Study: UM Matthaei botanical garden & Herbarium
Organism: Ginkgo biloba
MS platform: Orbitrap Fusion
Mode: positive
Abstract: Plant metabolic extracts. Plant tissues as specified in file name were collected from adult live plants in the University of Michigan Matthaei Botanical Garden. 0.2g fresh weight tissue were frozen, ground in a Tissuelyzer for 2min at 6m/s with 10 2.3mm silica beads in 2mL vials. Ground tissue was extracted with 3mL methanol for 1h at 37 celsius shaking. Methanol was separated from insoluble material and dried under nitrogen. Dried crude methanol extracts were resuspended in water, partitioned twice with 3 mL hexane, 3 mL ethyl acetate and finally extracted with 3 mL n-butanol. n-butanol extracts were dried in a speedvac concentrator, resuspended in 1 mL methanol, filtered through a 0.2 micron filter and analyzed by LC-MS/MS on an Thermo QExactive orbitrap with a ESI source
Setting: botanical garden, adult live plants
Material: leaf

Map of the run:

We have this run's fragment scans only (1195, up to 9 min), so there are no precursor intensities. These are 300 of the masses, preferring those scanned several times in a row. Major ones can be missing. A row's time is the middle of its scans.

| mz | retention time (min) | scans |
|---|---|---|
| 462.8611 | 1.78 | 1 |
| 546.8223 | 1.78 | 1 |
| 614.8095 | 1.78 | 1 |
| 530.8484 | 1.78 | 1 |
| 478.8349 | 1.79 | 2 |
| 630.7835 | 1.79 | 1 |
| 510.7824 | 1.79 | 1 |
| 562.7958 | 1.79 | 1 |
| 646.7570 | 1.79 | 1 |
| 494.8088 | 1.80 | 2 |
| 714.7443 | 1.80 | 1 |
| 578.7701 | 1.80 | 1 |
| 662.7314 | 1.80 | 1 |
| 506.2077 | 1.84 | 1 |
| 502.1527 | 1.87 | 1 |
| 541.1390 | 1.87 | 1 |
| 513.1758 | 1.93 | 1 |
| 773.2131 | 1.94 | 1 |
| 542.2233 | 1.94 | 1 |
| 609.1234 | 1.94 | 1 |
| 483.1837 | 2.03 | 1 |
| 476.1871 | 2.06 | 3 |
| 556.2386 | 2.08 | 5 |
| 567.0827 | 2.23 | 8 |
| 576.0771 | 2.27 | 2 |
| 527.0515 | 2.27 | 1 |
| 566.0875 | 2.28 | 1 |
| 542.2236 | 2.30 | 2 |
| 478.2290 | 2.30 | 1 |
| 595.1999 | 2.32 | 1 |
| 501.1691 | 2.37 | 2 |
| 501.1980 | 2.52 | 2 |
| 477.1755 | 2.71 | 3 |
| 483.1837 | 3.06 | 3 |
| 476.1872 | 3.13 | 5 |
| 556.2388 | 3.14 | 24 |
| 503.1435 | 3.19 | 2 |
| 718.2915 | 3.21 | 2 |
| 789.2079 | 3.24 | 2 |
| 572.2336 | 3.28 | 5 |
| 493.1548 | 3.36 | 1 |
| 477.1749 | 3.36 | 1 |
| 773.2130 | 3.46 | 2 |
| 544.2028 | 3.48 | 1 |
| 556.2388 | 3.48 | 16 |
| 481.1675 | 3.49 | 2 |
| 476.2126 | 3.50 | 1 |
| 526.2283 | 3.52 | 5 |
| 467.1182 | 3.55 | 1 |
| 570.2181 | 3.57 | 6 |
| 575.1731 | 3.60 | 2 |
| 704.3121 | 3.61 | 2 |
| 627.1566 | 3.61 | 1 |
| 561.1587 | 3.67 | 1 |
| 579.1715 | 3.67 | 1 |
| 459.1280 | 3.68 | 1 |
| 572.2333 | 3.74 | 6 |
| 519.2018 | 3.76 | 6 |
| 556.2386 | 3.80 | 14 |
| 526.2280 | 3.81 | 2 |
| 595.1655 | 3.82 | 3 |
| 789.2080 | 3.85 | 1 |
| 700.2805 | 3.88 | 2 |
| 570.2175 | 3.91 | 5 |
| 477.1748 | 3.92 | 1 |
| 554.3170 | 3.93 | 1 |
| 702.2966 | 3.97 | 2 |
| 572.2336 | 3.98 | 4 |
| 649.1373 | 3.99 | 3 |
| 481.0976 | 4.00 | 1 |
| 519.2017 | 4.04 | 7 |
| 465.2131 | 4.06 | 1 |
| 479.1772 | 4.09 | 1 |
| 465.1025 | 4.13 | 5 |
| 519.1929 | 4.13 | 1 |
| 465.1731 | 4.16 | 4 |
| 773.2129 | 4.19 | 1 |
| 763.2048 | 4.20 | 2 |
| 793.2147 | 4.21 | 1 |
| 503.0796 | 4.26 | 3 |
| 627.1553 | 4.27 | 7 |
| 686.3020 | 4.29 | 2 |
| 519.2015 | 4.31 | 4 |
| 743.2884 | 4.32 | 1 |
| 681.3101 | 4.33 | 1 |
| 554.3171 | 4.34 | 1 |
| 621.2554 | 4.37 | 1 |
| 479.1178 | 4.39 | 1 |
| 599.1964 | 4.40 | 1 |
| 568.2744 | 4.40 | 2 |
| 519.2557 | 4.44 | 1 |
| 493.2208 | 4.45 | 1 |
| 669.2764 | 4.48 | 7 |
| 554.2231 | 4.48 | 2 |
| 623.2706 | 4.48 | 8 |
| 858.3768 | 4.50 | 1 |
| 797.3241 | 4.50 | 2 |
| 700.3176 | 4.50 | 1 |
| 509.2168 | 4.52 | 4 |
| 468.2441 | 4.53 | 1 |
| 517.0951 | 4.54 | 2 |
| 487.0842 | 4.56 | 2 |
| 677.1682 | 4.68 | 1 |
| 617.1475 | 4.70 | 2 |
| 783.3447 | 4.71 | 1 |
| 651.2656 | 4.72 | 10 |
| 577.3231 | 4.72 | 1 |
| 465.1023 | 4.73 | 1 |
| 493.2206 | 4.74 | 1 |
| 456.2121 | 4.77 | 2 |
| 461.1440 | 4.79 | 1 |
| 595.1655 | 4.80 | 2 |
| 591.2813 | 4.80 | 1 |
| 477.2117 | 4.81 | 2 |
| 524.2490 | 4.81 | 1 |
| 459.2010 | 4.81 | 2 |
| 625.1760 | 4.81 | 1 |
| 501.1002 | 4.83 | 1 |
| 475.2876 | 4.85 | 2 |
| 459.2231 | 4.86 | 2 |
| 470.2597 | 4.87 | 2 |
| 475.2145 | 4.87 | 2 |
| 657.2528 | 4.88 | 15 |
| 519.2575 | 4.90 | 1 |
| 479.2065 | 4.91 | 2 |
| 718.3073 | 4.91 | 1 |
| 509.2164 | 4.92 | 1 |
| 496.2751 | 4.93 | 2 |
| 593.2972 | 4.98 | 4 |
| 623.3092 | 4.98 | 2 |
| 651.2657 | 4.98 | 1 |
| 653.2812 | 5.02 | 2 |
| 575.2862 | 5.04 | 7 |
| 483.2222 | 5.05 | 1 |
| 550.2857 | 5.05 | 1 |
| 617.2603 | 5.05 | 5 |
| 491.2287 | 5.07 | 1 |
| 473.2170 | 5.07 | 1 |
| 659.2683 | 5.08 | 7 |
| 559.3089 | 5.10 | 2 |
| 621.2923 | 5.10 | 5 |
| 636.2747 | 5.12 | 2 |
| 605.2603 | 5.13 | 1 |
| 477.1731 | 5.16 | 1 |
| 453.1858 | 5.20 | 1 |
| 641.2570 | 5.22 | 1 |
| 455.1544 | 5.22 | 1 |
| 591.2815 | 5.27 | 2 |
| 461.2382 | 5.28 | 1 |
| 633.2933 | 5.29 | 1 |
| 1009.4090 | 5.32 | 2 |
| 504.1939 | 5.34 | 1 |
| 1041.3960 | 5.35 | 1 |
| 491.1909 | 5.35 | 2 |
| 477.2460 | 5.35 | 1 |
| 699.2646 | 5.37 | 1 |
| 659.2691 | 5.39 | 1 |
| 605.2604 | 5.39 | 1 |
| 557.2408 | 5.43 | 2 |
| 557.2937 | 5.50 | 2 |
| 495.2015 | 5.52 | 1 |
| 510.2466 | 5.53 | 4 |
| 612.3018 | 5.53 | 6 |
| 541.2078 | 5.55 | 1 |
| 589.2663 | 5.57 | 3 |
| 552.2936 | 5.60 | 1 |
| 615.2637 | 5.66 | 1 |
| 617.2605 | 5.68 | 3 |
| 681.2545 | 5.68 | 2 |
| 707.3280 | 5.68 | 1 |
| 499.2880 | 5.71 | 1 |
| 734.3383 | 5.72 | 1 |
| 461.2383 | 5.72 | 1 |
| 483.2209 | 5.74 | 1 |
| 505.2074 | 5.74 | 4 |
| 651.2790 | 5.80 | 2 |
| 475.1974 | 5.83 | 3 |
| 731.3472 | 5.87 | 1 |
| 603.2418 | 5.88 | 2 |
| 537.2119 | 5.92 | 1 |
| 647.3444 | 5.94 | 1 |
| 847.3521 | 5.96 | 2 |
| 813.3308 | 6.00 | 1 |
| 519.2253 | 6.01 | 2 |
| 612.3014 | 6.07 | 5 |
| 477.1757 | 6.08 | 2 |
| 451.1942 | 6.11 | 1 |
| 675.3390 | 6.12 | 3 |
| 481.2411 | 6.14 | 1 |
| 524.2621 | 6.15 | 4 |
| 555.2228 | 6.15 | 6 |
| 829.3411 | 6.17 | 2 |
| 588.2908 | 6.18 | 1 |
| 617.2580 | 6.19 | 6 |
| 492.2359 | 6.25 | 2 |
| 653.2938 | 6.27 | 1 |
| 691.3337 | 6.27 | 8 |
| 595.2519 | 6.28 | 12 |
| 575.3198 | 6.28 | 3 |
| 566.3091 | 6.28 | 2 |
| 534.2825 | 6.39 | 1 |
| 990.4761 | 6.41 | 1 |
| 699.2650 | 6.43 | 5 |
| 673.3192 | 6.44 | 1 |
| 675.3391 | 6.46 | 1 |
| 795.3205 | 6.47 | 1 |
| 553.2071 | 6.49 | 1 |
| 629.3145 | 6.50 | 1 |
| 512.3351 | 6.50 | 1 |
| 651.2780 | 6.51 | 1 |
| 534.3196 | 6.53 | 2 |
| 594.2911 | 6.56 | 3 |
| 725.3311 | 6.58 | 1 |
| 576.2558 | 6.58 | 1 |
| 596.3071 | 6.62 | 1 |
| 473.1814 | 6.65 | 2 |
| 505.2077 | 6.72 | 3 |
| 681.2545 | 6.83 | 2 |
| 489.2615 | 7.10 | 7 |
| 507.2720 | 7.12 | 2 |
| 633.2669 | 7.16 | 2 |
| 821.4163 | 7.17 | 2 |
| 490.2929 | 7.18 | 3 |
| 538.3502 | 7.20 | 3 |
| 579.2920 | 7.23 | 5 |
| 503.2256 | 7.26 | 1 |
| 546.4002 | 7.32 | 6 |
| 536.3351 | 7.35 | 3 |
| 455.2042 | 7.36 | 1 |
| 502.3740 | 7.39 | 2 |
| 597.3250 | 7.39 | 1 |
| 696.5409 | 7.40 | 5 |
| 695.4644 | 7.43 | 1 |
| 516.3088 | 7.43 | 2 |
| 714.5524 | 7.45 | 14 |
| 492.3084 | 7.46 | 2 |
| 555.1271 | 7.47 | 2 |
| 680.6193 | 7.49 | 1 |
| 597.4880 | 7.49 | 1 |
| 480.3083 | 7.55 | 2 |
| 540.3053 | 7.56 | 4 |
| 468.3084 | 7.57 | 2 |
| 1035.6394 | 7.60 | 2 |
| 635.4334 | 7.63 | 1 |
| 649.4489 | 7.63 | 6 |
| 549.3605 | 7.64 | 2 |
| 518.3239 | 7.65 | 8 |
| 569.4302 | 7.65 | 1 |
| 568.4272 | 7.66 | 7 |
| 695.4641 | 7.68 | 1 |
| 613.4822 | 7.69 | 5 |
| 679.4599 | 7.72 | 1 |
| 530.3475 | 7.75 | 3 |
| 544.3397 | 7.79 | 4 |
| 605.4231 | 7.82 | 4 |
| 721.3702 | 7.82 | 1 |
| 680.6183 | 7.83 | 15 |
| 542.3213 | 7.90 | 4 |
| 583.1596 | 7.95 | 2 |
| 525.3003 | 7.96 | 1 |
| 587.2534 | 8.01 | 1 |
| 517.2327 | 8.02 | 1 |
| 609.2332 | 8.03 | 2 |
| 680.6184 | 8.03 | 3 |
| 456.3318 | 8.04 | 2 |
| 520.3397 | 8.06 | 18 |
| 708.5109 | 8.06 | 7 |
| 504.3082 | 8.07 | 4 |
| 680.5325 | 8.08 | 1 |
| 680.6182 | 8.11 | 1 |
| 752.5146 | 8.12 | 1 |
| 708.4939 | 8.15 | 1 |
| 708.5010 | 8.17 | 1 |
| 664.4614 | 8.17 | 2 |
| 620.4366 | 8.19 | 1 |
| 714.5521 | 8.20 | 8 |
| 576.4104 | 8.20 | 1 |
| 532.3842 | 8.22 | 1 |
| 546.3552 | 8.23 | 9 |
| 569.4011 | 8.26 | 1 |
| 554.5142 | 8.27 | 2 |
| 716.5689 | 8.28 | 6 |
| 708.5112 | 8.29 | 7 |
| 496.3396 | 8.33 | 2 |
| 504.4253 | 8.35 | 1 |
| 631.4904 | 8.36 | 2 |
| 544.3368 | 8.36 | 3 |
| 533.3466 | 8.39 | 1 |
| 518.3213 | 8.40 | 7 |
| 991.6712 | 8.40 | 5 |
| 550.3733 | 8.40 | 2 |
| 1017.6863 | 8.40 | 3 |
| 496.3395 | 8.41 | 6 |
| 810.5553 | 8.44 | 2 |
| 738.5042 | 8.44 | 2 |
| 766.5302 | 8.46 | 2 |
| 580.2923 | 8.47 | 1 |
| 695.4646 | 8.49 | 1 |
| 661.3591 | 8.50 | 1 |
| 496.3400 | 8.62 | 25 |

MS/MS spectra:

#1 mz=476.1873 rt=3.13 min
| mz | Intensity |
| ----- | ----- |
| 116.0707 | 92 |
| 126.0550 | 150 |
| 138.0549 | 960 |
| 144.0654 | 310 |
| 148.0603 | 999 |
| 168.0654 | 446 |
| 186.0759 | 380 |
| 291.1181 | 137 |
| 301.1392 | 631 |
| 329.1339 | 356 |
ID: Putatively (anNAM)-Ae (C19H29N3O11, [M+H]+): CC(=O)NC1C2OCC(O2)C(O)C1OC(C)C(=O)NC(C)C(=O)NC(CCC(=O)O)C(=O)O Stereochemistry is not determined.
Assigned peaks:
116.0707 C5H10NO2+
126.0550 C6H8NO2+
138.0549 C7H8NO2+
144.0654 C6H10NO3+
148.0603 C5H10NO4+ from *NC(CCC(=O)O)C(=O)O
168.0654 C8H10NO3+
186.0759 C8H12NO4+ from *C1C(O)C2COC(O2)C1NC(C)=O
301.1392 C13H21N2O6+ from *C(C)NC(=O)C(C)OC1C(O)C2COC(O2)C1NC(C)=O
329.1339 C14H21N2O7+ from *C(=O)C(C)NC(=O)C(C)OC1C(O)C2COC(O2)C1NC(C)=O

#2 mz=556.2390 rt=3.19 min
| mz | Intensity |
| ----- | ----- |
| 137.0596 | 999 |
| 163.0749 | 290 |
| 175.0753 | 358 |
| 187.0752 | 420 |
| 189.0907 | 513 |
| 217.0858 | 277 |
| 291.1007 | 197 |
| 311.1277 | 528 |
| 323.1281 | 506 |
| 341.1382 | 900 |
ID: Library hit: COc1cc(C(O)C2COC(c3ccc(OC4OC(CO)C(O)C(O)C4O)c(OC)c3)C2CO)ccc1O; C26H34O12; [M+NH4]+. Alternative with the same formula: olivil 4-O-glucopyranoside (COc1cc(CC2(O)COC(c3ccc(OC4OC(CO)C(O)C(O)C4O)c(OC)c3)C2CO)ccc1O). (Lignan glycosides).
Assigned peaks:
137.0596 C8H9O2+
163.0749 C10H11O2+
175.0753 C11H11O2+
187.0752 C12H11O2+
189.0907 C12H13O2+
217.0858 C13H13O3+

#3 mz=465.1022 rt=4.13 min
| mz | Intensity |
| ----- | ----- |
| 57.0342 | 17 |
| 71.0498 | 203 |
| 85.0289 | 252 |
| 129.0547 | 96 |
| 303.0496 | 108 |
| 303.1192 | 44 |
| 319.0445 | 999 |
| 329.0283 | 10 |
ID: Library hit: Myricitrin; C21H20O12; [M+H]+; CC1OC(Oc2c(-c3cc(O)c(O)c(O)c3)oc3cc(O)cc(O)c3c2=O)C(O)C(O)C1O. Regioisomers cannot be ruled out by MS2. (Phenylpropanoids and polyketides > Flavonoids).
Assigned peaks:
57.0342 C3H5O+
71.0498 C4H7O+
85.0289 C4H5O2+
129.0547 C6H9O3+
319.0445 C15H11O8+

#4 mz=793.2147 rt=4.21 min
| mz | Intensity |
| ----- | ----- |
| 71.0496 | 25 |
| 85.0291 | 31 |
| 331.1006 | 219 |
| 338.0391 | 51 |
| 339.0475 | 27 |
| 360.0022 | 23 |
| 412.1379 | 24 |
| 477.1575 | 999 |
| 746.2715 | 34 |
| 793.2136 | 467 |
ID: Typhaneoside, COc1cc(-c2oc3cc(O)cc(O)c3c(=O)c2OC2OC(COC3OC(C)C(O)C(O)C3O)C(O)C(O)C2OC2OC(C)C(O)C(O)C2O)ccc1O or a close isomer (C34H42O20, [M+Na]+). Likely class: Flavonoids.
Assigned peaks:
331.1006 C12H20NaO9+
477.1575 C18H30NaO13+
793.2136 C34H42NaO20+ (precursor)

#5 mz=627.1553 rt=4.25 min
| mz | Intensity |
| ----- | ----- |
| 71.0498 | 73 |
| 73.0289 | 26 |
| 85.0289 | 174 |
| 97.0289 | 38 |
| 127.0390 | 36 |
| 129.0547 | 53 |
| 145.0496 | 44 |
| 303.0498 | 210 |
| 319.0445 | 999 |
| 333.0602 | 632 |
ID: myricetin-3-rutinoside, CC1OC(OCC2OC(Oc3c(-c4cc(O)c(O)c(O)c4)oc4cc(O)cc(O)c4c3=O)C(O)C(O)C2O)C(O)C(O)C1O or a close isomer (C27H30O17, [M+H]+).
Assigned peaks:
71.0498 C4H7O+
85.0289 C4H5O2+
129.0547 C6H9O3+
145.0496 C6H9O4+
303.0498 C15H11O7+
319.0445 C15H11O8+
333.0602 C16H13O8+

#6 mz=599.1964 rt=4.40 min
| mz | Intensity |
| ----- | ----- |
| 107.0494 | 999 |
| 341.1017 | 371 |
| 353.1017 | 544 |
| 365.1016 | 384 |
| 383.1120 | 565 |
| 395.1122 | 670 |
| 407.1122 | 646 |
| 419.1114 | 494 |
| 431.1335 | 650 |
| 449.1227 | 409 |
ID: [M+H]+ of C27H34O15; best candidate, uncertain: Phloretin + C-Hex, C-Hex, O=C(CCc1ccc(O)cc1)c1c(O)c(C2OC(CO)C(O)C(O)C2O)c(O)c(C2OC(CO)C(O)C(O)C2O)c1O.

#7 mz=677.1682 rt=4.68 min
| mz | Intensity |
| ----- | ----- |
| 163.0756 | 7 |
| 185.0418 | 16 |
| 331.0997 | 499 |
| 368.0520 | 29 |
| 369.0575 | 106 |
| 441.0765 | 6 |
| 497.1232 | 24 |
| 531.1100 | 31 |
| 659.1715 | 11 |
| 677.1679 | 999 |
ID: Tentatively Monoxerutin, CC1OC(OCC2OC(Oc3c(-c4ccc(O)c(O)c4)oc4cc(OCCO)cc(O)c4c3=O)C(O)C(O)C2O)C(O)C(O)C1O or a related isomer (C29H34O17, [M+Na]+).
Assigned peaks:
331.0997 C12H20NaO9+
369.0575 C17H14NaO8+
677.1679 C29H34NaO17+ (precursor)
Ranked candidates for C29H34O17 [M+Na]+:
Monoxerutin, CC1OC(OCC2OC(Oc3c(-c4ccc(O)c(O)c4)oc4cc(OCCO)cc(O)c4c3=O)C(O)C(O)C2O)C(O)C(O)C1O: 0.37
CC1OC(OCC2OC(Oc3c(-c4ccc(OCCO)c(O)c4)oc4cc(O)cc(O)c4c3=O)C(O)C(O)C2O)C(O)C(O)C1O: 0.10
CC1OC(OCC2OC(Oc3c(-c4ccc(O)c(OCCO)c4)oc4cc(O)cc(O)c4c3=O)C(O)C(O)C2O)C(O)C(O)C1O: 0.08
COc1cc(-c2oc3cc(O)cc(O)c3c(=O)c2OC2OC(COC3OC(C)C(O)C(O)C3O)C(O)C(O)C2O)cc(OC)c1O: 0.07
something else: 0.38

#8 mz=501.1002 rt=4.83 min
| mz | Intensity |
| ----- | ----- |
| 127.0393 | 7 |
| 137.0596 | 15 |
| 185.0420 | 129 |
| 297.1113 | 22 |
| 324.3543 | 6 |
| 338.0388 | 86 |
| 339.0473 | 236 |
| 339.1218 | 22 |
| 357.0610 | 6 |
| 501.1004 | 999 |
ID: Tentatively Isorhamnetin-3-O-glucoside, COc1cc(-c2oc3cc(O)cc(O)c3c(=O)c2OC2OC(CO)C(O)C(O)C2O)ccc1O or a related isomer (C22H22O12, [M+Na]+). Likely class: Flavonoids.
Assigned peaks:
137.0596 C8H9O2+
185.0420 C6H10NaO5+
339.0473 C16H12NaO7+
501.1004 C22H22NaO12+ (precursor)

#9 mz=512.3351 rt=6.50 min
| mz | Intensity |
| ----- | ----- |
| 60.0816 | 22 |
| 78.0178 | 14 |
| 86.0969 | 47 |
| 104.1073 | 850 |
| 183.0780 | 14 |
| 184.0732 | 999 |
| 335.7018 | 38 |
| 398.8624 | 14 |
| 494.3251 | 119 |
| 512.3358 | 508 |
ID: A weak lead: LPC 16:0;O, C24H50NO8P, [M+H]+.
Assigned peaks:
86.0969 C5H12N+
104.1073 C5H14NO+
184.0732 C5H15NO4P+
494.3251 C24H49NO7P+ loss of H2O
512.3358 C24H51NO8P+ (precursor)

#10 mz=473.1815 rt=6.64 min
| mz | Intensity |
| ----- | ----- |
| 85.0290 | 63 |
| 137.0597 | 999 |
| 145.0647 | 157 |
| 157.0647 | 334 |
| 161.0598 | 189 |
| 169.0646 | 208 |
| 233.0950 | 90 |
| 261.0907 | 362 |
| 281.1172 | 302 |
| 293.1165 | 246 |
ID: Tentatively COc1cc(C2Oc3ccc(C=CCOC4OC(CO)C(O)C(O)C4O)cc3C2CO)ccc1O or a related isomer (C25H30O10, [M+H-H2O]+). Likely class: 2-arylbenzofuran flavonoids.
Assigned peaks:
85.0290 C4H5O2+
137.0597 C8H9O2+
145.0647 C10H9O+
157.0647 C11H9O+
161.0598 C10H9O2+
169.0646 C12H9O+
261.0907 C18H13O2+
281.1172 C18H17O3+
Ranked candidates for C25H30O10 [M+H-H2O]+:
COc1cc(C2Oc3ccc(C=CCOC4OC(CO)C(O)C(O)C4O)cc3C2CO)ccc1O: 0.24
something else: 0.76

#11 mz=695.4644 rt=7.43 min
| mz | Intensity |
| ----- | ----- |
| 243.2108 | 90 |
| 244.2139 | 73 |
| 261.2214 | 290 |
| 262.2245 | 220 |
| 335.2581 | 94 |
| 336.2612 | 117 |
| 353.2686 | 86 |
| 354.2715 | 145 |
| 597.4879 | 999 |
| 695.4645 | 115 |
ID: A weak lead: PA 36:5, C39H67O8P, [M+H]+.
Assigned peaks:
243.2108 C18H27+
261.2214 C18H29O+
335.2581 C21H35O3+
353.2686 C21H37O4+
597.4879 C39H65O4+ loss of H3PO4
695.4645 C39H68O8P+ (precursor)

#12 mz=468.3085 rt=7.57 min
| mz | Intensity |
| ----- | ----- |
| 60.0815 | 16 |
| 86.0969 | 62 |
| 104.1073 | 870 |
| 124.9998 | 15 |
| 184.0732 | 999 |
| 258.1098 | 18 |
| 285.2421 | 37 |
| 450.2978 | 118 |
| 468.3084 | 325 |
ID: Level 3: LPC 14:0 | C22H46NO7P | [M+H]+. Branching and the place of the chain on the backbone are not determined.
Assigned peaks:
86.0969 C5H12N+
104.1073 C5H14NO+
184.0732 C5H15NO4P+
450.2978 C22H45NO6P+ loss of H2O
468.3084 C22H47NO7P+ (precursor)

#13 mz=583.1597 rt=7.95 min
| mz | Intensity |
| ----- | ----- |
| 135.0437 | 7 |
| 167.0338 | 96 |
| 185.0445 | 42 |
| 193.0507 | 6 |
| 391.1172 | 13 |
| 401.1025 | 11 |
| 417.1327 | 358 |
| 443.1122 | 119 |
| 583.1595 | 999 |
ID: Tentatively 2,3-Dihydroheveaflavone, COc1ccc(-c2cc(=O)c3c(O)cc(OC)c(-c4cc(C5CC(=O)c6c(O)cc(OC)cc6O5)ccc4O)c3o2)cc1 or a related isomer (C33H26O10, [M+H]+). Likely class: Flavonoids.
Assigned peaks:
167.0338 C8H7O4+
185.0445 C8H9O5+
417.1327 C25H21O6+
443.1122 C26H19O7+
583.1595 C33H27O10+ (precursor)
Ranked candidates for C33H26O10 [M+H]+:
2,3-Dihydroheveaflavone, COc1ccc(-c2cc(=O)c3c(O)cc(OC)c(-c4cc(C5CC(=O)c6c(O)cc(OC)cc6O5)ccc4O)c3o2)cc1: 0.17
COc1ccc(-c2cc(=O)c3c(O)cc(O)c(-c4cc(C5CC(=O)c6c(O)cc(OC)cc6O5)ccc4OC)c3o2)cc1: 0.11
something else: 0.72

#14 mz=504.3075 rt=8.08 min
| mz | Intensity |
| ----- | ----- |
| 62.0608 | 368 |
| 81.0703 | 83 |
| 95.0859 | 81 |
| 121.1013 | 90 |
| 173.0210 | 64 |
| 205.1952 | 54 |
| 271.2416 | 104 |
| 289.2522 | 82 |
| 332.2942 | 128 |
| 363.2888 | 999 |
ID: Lipid: LPE 20:3 (C25H46NO7P, [M+H]+). The chain is known only by its carbons and double bonds.
Assigned peaks:
62.0608 C2H8NO+
81.0703 C6H9+
95.0859 C7H11+
121.1013 C9H13+
173.0210 C3H10O6P+
205.1952 C15H25+
271.2416 C20H31+
289.2522 C20H33O+
363.2888 C23H39O3+

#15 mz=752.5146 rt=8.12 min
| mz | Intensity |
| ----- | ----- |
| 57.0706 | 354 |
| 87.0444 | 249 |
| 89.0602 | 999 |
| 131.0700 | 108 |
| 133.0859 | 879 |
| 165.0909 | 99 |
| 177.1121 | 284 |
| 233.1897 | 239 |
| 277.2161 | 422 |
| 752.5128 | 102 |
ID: [M+NH4]+ of C38H70O13, probably CC(C)(C)CC(C)(C)c1ccc(OCCOCCOCCOCCOCCOCCOCCOCCOCCOCCOCCOCCO)cc1. Likely class: Benzene and substituted derivatives.
Assigned peaks:
57.0706 C4H9+ from *C(C)(C)C
87.0444 C4H7O2+
89.0602 C4H9O2+ from *CCOCCO
131.0700 C6H11O3+
133.0859 C6H13O3+ from *CCOCCOCCO
165.0909 C10H13O2+
177.1121 C8H17O4+ from *CCOCCOCCOCCO
233.1897 C16H25O+ from *CCOc1ccc(C(C)(C)CC(C)(C)C)cc1
277.2161 C18H29O2+ from *CCOCCOc1ccc(C(C)(C)CC(C)(C)C)cc1
752.5128 C38H74NO13+ (precursor)
Ranked candidates for C38H70O13 [M+NH4]+:
CC(C)(C)CC(C)(C)c1ccc(OCCOCCOCCOCCOCCOCCOCCOCCOCCOCCOCCOCCO)cc1: 0.74
CCCCCCCCc1ccc(OCCOCCOCCOCCOCCOCCOCCOCCOCCOCCOCCOCCO)cc1: 0.04
something else: 0.22

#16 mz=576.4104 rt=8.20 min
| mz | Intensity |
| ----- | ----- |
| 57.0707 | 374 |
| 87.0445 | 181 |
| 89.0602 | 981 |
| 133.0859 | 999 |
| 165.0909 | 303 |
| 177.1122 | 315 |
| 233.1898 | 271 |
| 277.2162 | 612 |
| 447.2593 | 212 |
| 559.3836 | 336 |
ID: [M+NH4]+ of C30H54O9; best candidate, uncertain: Anapoe-X-114, CC(C)(C)CC(C)(C)c1ccc(OCCOCCOCCOCCOCCOCCOCCOCCO)cc1.
Assigned peaks:
57.0707 C4H9+
87.0445 C4H7O2+
89.0602 C4H9O2+
133.0859 C6H13O3+
165.0909 C10H13O2+
177.1122 C8H17O4+
233.1898 C16H25O+
277.2162 C18H29O2+
447.2593 C22H39O9+
559.3836 C30H55O9+ loss of NH3
Ranked candidates for C30H54O9 [M+NH4]+:
Anapoe-X-114, CC(C)(C)CC(C)(C)c1ccc(OCCOCCOCCOCCOCCOCCOCCOCCO)cc1: 0.54
CCCCCCCCc1ccc(OCCOCCOCCOCCOCCOCCOCCOCCO)cc1: 0.11
something else: 0.35

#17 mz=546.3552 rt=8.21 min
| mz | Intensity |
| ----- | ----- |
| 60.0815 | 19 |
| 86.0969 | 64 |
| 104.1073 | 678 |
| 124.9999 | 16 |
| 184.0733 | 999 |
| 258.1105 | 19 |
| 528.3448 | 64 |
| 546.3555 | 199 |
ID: Lipid: LPC 20:3 (C28H52NO7P, [M+H]+). Double-bond position and branching are not determined.
Assigned peaks:
86.0969 C5H12N+
104.1073 C5H14NO+
184.0733 C5H15NO4P+
528.3448 C28H51NO6P+ loss of H2O
546.3555 C28H53NO7P+ (precursor)

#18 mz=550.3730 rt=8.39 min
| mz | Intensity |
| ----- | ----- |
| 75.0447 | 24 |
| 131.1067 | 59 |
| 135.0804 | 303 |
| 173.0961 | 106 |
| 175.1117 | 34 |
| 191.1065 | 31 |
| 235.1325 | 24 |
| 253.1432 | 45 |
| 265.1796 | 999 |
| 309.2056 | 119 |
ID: [M+NH4]+ of C31H48O7; best candidate, uncertain: CCCCOCCOCC(O)COc1ccc(C(C)(C)c2ccc(OCC(O)COCCCC)cc2)cc1. Likely class: Benzene and substituted derivatives.
Assigned peaks:
131.1067 C7H15O2+
135.0804 C9H11O+
173.0961 C12H13O+
253.1432 C14H21O4+
265.1796 C16H25O3+
309.2056 C18H29O4+
Ranked candidates for C31H48O7 [M+NH4]+:
CCCCOCCOCC(O)COc1ccc(C(C)(C)c2ccc(OCC(O)COCCCC)cc2)cc1: 0.65
CC(C)COCCOCC(O)COc1ccc(C(C)(C)c2ccc(OCC(O)COCC(C)C)cc2)cc1 (in silico): 0.03
something else: 0.32

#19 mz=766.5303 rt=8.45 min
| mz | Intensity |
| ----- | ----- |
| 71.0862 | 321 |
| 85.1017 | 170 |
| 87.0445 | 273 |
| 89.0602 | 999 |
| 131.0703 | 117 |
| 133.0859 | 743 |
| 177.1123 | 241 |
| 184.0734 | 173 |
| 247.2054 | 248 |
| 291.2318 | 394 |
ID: Tentatively CCCCCCCCCc1ccc(OCCOCCOCCOCCOCCOCCOCCOCCOCCOCCOCCOCCO)cc1 or a related isomer (C39H72O13, [M+NH4]+).
Assigned peaks:
71.0862 C5H11+
85.1017 C6H13+
87.0445 C4H7O2+
89.0602 C4H9O2+
131.0703 C6H11O3+
133.0859 C6H13O3+
177.1123 C8H17O4+
247.2054 C17H27O+
291.2318 C19H31O2+
Ranked candidates for C39H72O13 [M+NH4]+:
CCCCCCCCCc1ccc(OCCOCCOCCOCCOCCOCCOCCOCCOCCOCCOCCOCCO)cc1: 0.22
CCCCCCC(C)(C)c1ccc(OCCOCCOCCOCCOCCOCCOCCOCCOCCOCCOCCOCCO)cc1: 0.03
something else: 0.75

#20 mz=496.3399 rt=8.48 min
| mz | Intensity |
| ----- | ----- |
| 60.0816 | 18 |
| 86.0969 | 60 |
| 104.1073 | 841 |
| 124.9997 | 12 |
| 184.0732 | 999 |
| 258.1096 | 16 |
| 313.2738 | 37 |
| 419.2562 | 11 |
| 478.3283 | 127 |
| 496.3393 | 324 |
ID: LPC 16:0, C24H50NO7P, [M+H]+; lysophosphatidylcholine by its class-specific fragments.
Assigned peaks:
86.0969 C5H12N+
104.1073 C5H14NO+
184.0732 C5H15NO4P+
496.3393 C24H51NO7P+ (precursor)

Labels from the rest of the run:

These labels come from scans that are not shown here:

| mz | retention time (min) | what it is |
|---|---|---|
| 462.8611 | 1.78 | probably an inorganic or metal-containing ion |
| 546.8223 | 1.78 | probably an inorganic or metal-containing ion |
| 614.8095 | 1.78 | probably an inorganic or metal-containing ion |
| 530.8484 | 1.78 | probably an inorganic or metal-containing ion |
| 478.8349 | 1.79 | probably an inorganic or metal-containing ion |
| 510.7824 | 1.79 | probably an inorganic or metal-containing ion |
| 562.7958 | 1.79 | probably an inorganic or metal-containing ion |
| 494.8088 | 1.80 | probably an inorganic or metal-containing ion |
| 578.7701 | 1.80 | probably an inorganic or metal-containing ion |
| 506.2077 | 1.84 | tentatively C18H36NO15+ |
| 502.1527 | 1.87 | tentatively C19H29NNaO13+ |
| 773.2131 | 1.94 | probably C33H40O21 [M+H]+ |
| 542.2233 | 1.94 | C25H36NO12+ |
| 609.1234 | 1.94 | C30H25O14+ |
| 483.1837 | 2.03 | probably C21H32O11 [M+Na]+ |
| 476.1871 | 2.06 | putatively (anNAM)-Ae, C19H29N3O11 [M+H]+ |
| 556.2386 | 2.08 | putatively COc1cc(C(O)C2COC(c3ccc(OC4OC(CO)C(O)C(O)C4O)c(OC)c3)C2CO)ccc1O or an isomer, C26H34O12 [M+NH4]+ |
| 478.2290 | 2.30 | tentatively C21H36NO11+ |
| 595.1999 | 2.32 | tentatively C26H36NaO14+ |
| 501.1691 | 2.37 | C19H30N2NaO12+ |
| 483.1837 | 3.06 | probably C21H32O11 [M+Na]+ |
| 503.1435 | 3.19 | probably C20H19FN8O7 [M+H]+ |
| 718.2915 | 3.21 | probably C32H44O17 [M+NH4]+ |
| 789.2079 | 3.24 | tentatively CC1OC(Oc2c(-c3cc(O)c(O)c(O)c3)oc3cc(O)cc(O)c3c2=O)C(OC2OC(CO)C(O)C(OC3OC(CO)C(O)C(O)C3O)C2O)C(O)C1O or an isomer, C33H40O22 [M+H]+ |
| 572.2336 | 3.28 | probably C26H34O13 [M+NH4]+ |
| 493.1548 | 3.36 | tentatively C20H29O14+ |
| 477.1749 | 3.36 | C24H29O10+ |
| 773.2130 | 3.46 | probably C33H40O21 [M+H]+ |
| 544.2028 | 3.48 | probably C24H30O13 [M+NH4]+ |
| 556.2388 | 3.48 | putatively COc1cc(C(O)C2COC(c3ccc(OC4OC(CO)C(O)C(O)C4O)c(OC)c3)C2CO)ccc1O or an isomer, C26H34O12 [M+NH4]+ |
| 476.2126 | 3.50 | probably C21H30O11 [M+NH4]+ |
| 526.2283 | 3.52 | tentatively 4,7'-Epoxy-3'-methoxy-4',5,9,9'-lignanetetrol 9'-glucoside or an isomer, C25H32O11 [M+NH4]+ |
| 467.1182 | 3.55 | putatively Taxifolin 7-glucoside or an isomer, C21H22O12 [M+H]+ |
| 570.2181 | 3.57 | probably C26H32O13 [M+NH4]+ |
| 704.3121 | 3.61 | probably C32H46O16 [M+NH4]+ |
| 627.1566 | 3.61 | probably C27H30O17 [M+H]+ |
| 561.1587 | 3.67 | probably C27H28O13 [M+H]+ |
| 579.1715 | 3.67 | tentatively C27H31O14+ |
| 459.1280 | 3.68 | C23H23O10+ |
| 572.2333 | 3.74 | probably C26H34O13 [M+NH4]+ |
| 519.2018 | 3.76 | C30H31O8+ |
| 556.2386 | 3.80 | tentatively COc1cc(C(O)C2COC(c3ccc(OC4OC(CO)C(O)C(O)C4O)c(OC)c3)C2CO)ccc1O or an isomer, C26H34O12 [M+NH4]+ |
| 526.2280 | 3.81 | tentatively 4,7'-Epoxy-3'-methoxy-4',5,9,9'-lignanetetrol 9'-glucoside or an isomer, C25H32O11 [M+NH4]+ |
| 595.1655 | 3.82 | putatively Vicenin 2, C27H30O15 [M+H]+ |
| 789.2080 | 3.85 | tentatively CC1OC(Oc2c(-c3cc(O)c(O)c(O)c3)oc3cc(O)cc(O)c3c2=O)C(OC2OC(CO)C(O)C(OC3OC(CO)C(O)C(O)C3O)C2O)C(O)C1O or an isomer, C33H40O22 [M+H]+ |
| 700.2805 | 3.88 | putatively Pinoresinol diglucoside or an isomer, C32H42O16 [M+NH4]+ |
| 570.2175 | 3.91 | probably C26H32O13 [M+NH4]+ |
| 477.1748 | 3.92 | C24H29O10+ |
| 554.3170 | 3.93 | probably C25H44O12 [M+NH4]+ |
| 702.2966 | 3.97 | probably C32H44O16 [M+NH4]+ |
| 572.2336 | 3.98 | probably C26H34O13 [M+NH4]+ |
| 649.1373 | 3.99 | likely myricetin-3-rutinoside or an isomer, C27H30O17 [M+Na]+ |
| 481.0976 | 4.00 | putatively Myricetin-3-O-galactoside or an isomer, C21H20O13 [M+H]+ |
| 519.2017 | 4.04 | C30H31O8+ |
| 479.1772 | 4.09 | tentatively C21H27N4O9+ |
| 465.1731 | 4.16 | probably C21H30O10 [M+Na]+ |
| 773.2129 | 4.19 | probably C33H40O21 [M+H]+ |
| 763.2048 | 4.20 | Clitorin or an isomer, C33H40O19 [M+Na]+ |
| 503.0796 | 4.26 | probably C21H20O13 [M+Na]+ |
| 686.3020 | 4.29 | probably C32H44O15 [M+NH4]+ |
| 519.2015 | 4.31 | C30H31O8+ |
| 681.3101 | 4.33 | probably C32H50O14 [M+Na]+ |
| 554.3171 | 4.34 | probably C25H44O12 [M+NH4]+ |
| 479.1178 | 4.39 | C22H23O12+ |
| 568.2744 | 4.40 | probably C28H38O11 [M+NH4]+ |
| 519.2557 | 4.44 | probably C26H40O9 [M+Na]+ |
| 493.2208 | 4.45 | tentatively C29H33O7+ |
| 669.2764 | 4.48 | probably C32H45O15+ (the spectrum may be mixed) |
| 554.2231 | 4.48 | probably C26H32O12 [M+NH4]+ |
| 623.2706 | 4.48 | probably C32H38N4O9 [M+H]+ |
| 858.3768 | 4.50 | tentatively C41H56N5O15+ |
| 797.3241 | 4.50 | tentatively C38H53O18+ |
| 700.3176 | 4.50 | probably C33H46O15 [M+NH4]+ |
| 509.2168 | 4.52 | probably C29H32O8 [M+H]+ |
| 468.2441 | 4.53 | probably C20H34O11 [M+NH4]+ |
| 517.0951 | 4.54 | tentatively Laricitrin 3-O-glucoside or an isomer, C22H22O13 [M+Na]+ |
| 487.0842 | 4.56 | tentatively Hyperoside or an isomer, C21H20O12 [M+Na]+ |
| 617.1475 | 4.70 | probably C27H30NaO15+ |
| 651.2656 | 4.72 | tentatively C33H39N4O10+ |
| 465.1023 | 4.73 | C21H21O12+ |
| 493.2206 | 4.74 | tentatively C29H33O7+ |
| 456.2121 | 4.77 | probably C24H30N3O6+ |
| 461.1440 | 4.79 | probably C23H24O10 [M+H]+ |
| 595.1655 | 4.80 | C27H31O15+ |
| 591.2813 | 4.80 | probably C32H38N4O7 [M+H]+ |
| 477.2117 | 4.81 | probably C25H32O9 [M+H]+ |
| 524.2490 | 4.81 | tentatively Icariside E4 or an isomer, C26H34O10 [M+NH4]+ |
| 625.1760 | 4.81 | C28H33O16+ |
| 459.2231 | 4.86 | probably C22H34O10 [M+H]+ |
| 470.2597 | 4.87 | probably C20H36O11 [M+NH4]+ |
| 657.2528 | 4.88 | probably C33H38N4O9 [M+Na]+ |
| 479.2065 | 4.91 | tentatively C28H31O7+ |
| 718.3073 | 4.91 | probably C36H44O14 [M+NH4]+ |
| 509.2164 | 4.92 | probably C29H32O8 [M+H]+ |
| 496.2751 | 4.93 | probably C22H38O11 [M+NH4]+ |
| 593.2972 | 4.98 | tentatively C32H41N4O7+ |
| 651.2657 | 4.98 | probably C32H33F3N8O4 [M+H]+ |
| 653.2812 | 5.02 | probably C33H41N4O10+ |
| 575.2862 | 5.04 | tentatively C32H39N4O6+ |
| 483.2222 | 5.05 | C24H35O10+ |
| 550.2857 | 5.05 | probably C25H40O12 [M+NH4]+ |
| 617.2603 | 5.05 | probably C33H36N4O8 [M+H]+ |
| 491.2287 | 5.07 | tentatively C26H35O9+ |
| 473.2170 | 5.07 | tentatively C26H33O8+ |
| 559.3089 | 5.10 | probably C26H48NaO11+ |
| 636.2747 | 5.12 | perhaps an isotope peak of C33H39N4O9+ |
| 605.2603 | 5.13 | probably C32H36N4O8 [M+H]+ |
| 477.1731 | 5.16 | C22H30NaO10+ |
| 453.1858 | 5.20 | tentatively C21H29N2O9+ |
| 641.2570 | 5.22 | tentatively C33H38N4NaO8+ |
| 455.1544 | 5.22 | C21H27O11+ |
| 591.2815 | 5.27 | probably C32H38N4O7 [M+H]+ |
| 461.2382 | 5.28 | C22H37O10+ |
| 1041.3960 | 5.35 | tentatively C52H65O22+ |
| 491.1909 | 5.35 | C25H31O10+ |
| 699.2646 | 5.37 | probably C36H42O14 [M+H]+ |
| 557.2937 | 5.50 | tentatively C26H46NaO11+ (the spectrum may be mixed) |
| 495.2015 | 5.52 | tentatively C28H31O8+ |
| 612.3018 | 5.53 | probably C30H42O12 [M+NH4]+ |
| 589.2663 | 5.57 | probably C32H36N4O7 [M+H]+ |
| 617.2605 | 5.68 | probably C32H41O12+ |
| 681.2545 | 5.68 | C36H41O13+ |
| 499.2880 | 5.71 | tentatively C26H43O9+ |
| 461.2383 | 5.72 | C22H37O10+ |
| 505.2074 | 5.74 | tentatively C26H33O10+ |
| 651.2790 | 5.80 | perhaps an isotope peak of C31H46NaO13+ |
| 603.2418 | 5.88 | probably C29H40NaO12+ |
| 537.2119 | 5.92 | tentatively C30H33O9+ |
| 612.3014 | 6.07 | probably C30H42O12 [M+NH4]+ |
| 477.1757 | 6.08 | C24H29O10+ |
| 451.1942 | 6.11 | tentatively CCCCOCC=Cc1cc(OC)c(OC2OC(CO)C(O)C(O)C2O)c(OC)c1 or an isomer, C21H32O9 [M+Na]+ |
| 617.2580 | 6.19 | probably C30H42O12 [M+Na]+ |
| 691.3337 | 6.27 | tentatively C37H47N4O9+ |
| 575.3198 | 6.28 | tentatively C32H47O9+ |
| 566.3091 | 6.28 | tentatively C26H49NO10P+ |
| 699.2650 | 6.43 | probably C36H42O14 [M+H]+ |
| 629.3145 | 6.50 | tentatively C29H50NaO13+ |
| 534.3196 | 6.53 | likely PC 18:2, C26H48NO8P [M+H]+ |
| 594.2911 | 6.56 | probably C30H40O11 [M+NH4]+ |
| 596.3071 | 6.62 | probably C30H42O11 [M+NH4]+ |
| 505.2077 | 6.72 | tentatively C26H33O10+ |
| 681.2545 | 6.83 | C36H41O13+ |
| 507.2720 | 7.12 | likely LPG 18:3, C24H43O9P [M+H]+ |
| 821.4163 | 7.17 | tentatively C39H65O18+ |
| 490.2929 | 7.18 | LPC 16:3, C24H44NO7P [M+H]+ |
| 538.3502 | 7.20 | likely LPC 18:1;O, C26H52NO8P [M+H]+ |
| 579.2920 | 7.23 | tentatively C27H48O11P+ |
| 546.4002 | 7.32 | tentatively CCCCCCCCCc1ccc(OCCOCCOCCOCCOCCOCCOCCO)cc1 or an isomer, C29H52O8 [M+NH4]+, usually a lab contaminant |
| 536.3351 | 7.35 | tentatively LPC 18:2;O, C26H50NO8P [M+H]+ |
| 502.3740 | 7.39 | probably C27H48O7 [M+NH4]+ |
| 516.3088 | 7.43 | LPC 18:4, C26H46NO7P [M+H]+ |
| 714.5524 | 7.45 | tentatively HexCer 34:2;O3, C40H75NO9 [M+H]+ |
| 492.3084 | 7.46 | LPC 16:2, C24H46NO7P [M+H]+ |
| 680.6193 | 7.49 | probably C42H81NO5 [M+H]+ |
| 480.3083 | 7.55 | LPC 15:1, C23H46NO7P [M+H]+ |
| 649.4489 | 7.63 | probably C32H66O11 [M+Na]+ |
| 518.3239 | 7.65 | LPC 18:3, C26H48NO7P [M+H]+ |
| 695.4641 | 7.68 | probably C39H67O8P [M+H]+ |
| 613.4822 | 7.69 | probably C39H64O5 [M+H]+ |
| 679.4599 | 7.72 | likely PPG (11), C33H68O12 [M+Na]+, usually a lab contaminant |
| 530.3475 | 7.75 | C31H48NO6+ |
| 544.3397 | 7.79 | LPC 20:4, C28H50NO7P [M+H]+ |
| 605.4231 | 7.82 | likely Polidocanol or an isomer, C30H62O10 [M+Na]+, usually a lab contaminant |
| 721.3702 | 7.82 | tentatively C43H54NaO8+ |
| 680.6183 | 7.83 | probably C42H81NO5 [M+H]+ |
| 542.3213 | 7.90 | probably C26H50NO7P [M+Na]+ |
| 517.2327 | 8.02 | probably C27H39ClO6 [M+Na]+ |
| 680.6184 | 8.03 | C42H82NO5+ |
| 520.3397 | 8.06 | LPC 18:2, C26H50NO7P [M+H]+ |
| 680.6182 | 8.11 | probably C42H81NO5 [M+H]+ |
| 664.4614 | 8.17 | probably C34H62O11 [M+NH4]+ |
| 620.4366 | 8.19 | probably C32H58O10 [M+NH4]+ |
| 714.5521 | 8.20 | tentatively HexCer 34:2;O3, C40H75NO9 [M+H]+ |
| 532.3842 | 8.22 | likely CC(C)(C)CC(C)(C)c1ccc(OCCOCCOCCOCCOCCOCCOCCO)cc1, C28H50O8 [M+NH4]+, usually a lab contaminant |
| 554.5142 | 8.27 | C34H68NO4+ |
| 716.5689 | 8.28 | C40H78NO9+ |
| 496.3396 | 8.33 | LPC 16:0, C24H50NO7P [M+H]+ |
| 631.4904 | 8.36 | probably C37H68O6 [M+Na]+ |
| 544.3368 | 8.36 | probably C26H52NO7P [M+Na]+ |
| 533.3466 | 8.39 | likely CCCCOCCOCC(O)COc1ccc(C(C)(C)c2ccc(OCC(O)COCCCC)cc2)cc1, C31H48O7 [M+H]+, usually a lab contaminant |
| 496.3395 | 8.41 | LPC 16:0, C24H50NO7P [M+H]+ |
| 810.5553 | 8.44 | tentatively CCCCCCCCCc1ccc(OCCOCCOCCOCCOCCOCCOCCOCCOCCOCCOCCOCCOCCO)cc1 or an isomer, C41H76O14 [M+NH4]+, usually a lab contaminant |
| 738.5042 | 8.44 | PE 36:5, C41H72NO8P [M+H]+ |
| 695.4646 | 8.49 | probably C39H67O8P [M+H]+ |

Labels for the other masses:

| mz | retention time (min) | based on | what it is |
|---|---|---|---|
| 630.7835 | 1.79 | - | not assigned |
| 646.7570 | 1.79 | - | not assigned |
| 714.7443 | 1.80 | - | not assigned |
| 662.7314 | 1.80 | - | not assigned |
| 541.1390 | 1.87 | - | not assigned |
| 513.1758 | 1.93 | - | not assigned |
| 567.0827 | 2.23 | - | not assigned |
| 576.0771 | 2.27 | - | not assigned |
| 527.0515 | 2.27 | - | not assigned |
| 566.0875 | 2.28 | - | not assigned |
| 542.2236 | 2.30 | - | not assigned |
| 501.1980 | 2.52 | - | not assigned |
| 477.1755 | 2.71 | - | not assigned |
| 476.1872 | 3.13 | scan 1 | putatively (anNAM)-Ae, C19H29N3O11 [M+H]+ |
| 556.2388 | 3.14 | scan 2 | putatively COc1cc(C(O)C2COC(c3ccc(OC4OC(CO)C(O)C(O)C4O)c(OC)c3)C2CO)ccc1O or an isomer, C26H34O12 [M+NH4]+ |
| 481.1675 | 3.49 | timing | probably [M+Na]+ of the molecule that gives 476.2126 (C21H30O11) |
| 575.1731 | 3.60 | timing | probably [M+Na]+ of the molecule that gives 570.2181 (C26H32O13) |
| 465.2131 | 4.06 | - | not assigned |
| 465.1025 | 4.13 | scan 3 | putatively Myricitrin or an isomer, C21H20O12 [M+H]+ |
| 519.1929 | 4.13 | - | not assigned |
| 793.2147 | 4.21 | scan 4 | Typhaneoside or an isomer, C34H42O20 [M+Na]+ |
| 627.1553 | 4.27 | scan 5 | myricetin-3-rutinoside or an isomer, C27H30O17 [M+H]+ |
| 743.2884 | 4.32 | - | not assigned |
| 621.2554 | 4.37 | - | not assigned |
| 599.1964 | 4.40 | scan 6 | tentatively Phloretin + C-Hex, C-Hex, C27H34O15 [M+H]+ |
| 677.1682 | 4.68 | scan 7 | tentatively Monoxerutin or an isomer, C29H34O17 [M+Na]+ |
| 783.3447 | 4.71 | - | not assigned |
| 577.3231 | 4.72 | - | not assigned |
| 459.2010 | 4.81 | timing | probably [M+H-H2O]+ of the molecule that gives 477.2117 (C25H32O9) |
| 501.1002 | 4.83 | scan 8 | tentatively Isorhamnetin-3-O-glucoside or an isomer, C22H22O12 [M+Na]+ |
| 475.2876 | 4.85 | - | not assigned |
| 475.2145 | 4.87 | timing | probably [M+Na]+ of the molecule that gives 470.2597 (C20H36O11) |
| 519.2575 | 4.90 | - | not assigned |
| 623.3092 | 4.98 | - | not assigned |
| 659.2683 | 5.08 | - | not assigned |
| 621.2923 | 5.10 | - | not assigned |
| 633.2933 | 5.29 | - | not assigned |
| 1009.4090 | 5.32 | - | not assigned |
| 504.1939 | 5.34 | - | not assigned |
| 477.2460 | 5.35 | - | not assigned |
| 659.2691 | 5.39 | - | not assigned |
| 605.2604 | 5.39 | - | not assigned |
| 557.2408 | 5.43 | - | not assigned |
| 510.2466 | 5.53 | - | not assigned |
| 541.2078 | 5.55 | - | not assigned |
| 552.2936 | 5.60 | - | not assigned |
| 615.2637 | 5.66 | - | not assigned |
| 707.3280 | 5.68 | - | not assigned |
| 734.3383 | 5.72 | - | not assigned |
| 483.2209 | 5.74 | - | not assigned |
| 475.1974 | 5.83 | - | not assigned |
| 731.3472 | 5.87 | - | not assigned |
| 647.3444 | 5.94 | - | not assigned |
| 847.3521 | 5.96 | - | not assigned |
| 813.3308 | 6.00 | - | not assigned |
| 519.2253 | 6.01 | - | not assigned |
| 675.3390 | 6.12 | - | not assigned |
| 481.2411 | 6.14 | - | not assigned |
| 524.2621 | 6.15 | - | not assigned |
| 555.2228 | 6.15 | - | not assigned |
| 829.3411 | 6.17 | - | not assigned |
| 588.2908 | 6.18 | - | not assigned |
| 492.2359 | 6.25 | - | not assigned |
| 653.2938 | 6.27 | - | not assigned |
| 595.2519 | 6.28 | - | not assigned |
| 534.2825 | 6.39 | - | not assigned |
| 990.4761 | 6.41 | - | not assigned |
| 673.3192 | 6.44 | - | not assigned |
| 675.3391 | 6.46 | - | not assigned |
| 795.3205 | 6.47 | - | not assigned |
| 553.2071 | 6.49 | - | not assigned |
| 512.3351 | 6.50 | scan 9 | tentatively LPC 16:0;O, C24H50NO8P [M+H]+ |
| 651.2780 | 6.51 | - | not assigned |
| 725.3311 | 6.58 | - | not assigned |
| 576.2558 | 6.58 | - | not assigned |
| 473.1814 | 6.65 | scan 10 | tentatively COc1cc(C2Oc3ccc(C=CCOC4OC(CO)C(O)C(O)C4O)cc3C2CO)ccc1O or an isomer, C25H30O10 [M+H-H2O]+ |
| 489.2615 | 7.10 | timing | probably [M+H-H2O]+ of the molecule that gives 507.2720 (likely LPG 18:3) |
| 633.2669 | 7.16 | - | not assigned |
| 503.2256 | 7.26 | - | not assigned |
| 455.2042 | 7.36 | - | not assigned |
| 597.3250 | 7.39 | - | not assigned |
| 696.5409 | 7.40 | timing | probably [M+H-H2O]+ of the molecule that gives 714.5524 (tentatively HexCer 34:2;O3) |
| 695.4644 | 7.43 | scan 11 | tentatively PA 36:5, C39H67O8P [M+H]+ |
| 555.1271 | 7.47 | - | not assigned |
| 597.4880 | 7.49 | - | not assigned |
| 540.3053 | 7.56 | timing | probably [M+Na]+ of the molecule that gives 518.3239 (LPC 18:3) |
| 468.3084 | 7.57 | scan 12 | LPC 14:0, C22H46NO7P [M+H]+ |
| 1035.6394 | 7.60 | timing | probably [2M+H]+ of the molecule that gives 518.3239 (LPC 18:3) |
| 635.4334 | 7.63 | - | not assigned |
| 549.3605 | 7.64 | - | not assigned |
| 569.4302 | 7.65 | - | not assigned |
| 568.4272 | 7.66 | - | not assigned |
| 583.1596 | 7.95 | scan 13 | tentatively 2,3-Dihydroheveaflavone or an isomer, C33H26O10 [M+H]+ |
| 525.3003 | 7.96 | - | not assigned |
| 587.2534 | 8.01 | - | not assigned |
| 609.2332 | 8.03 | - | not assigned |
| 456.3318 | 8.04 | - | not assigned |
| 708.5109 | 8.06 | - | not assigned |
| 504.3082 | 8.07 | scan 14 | LPE 20:3, C25H46NO7P [M+H]+ |
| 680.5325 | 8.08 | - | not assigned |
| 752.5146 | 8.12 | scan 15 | likely CC(C)(C)CC(C)(C)c1ccc(OCCOCCOCCOCCOCCOCCOCCOCCOCCOCCOCCOCCO)cc1, C38H70O13 [M+NH4]+, usually a lab contaminant |
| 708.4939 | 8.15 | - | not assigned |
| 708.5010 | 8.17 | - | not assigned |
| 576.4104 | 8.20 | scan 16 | tentatively Anapoe-X-114, C30H54O9 [M+NH4]+, usually a lab contaminant |
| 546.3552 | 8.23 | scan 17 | LPC 20:3, C28H52NO7P [M+H]+ |
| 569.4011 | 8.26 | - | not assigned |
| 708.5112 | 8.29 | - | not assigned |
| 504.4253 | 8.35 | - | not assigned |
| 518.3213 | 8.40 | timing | probably [M+Na]+ of the molecule that gives 496.3395 (LPC 16:0) |
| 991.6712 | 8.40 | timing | probably [2M+H]+ of the molecule that gives 496.3395 (LPC 16:0) |
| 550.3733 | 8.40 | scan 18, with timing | probably [M+NH4]+ of the molecule that gives 533.3466 (C31H48O7), usually a lab contaminant |
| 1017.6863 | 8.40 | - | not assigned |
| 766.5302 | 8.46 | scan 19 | tentatively CCCCCCCCCc1ccc(OCCOCCOCCOCCOCCOCCOCCOCCOCCOCCOCCOCCO)cc1 or an isomer, C39H72O13 [M+NH4]+, usually a lab contaminant |
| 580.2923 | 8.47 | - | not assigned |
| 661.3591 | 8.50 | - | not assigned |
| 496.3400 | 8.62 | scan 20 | LPC 16:0, C24H50NO7P [M+H]+ |

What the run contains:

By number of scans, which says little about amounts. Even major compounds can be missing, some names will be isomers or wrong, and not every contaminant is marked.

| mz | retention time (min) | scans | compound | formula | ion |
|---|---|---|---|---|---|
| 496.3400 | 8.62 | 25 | LPC 16:0 | C24H50NO7P | [M+H]+ |
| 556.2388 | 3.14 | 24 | putatively COc1cc(C(O)C2COC(c3ccc(OC4OC(CO)C(O)C(O)C4O)c(OC)c3)C2CO)ccc1O or an isomer | C26H34O12 | [M+NH4]+ |
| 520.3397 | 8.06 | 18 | LPC 18:2 | C26H50NO7P | [M+H]+ |
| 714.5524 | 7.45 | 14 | tentatively HexCer 34:2;O3 | C40H75NO9 | [M+H]+ |
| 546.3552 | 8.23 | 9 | LPC 20:3 | C28H52NO7P | [M+H]+ |
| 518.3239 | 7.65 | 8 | LPC 18:3 | C26H48NO7P | [M+H]+ |
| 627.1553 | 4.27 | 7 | myricetin-3-rutinoside or an isomer | C27H30O17 | [M+H]+ |
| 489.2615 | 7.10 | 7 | likely LPG 18:3 | C24H43O9P | probably [M+H-H2O]+ |
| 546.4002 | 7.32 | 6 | tentatively CCCCCCCCCc1ccc(OCCOCCOCCOCCOCCOCCOCCO)cc1 or an isomer, usually a lab contaminant | C29H52O8 | [M+NH4]+ |
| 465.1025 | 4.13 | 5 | putatively Myricitrin or an isomer | C21H20O12 | [M+H]+ |
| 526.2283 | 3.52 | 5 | tentatively 4,7'-Epoxy-3'-methoxy-4',5,9,9'-lignanetetrol 9'-glucoside or an isomer | C25H32O11 | [M+NH4]+ |
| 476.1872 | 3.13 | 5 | putatively (anNAM)-Ae | C19H29N3O11 | [M+H]+ |
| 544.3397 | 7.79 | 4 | LPC 20:4 | C28H50NO7P | [M+H]+ |
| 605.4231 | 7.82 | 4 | likely Polidocanol or an isomer, usually a lab contaminant | C30H62O10 | [M+Na]+ |
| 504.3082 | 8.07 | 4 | LPE 20:3 | C25H46NO7P | [M+H]+ |
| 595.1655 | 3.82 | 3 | putatively Vicenin 2 | C27H30O15 | [M+H]+ |
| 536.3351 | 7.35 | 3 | tentatively LPC 18:2;O | C26H50NO8P | [M+H]+ |
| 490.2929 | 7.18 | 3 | LPC 16:3 | C24H44NO7P | [M+H]+ |
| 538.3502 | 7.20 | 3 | likely LPC 18:1;O | C26H52NO8P | [M+H]+ |
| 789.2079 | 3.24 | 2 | tentatively CC1OC(Oc2c(-c3cc(O)c(O)c(O)c3)oc3cc(O)cc(O)c3c2=O)C(OC2OC(CO)C(O)C(OC3OC(CO)C(O)C(O)C3O)C2O)C(O)C1O or an isomer | C33H40O22 | [M+H]+ |
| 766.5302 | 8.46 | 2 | tentatively CCCCCCCCCc1ccc(OCCOCCOCCOCCOCCOCCOCCOCCOCCOCCOCCOCCO)cc1 or an isomer, usually a lab contaminant | C39H72O13 | [M+NH4]+ |
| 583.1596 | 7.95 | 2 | tentatively 2,3-Dihydroheveaflavone or an isomer | C33H26O10 | [M+H]+ |
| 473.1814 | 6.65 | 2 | tentatively COc1cc(C2Oc3ccc(C=CCOC4OC(CO)C(O)C(O)C4O)cc3C2CO)ccc1O or an isomer | C25H30O10 | [M+H-H2O]+ |
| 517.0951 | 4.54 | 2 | tentatively Laricitrin 3-O-glucoside or an isomer | C22H22O13 | [M+Na]+ |
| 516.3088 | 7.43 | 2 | LPC 18:4 | C26H46NO7P | [M+H]+ |
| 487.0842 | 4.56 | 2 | tentatively Hyperoside or an isomer | C21H20O12 | [M+Na]+ |
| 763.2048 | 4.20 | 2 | Clitorin or an isomer | C33H40O19 | [M+Na]+ |
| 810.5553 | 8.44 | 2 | tentatively CCCCCCCCCc1ccc(OCCOCCOCCOCCOCCOCCOCCOCCOCCOCCOCCOCCOCCO)cc1 or an isomer, usually a lab contaminant | C41H76O14 | [M+NH4]+ |
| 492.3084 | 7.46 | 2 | LPC 16:2 | C24H46NO7P | [M+H]+ |
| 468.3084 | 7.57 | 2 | LPC 14:0 | C22H46NO7P | [M+H]+ |
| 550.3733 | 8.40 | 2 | likely CCCCOCCOCC(O)COc1ccc(C(C)(C)c2ccc(OCC(O)COCCCC)cc2)cc1, usually a lab contaminant | C31H48O7 | probably [M+NH4]+ |
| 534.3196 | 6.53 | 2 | likely PC 18:2 | C26H48NO8P | [M+H]+ |
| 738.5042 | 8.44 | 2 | PE 36:5 | C41H72NO8P | [M+H]+ |
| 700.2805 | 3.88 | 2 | putatively Pinoresinol diglucoside or an isomer | C32H42O16 | [M+NH4]+ |
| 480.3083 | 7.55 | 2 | LPC 15:1 | C23H46NO7P | [M+H]+ |
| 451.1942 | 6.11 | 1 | tentatively CCCCOCC=Cc1cc(OC)c(OC2OC(CO)C(O)C(O)C2O)c(OC)c1 or an isomer | C21H32O9 | [M+Na]+ |
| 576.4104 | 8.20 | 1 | tentatively Anapoe-X-114, usually a lab contaminant | C30H54O9 | [M+NH4]+ |
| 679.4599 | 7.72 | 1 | likely PPG (11), usually a lab contaminant | C33H68O12 | [M+Na]+ |
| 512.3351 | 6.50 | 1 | tentatively LPC 16:0;O | C24H50NO8P | [M+H]+ |
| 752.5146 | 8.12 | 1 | likely CC(C)(C)CC(C)(C)c1ccc(OCCOCCOCCOCCOCCOCCOCCOCCOCCOCCOCCOCCO)cc1, usually a lab contaminant | C38H70O13 | [M+NH4]+ |
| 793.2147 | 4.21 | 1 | Typhaneoside or an isomer | C34H42O20 | [M+Na]+ |
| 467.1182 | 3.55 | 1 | putatively Taxifolin 7-glucoside or an isomer | C21H22O12 | [M+H]+ |
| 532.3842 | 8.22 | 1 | likely CC(C)(C)CC(C)(C)c1ccc(OCCOCCOCCOCCOCCOCCOCCO)cc1, usually a lab contaminant | C28H50O8 | [M+NH4]+ |
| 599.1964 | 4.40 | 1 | tentatively Phloretin + C-Hex, C-Hex | C27H34O15 | [M+H]+ |
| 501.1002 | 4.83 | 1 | tentatively Isorhamnetin-3-O-glucoside or an isomer | C22H22O12 | [M+Na]+ |
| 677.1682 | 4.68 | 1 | tentatively Monoxerutin or an isomer | C29H34O17 | [M+Na]+ |
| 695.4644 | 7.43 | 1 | tentatively PA 36:5 | C39H67O8P | [M+H]+ |
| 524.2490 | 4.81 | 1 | tentatively Icariside E4 or an isomer | C26H34O10 | [M+NH4]+ |
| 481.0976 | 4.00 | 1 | putatively Myricetin-3-O-galactoside or an isomer | C21H20O13 | [M+H]+ |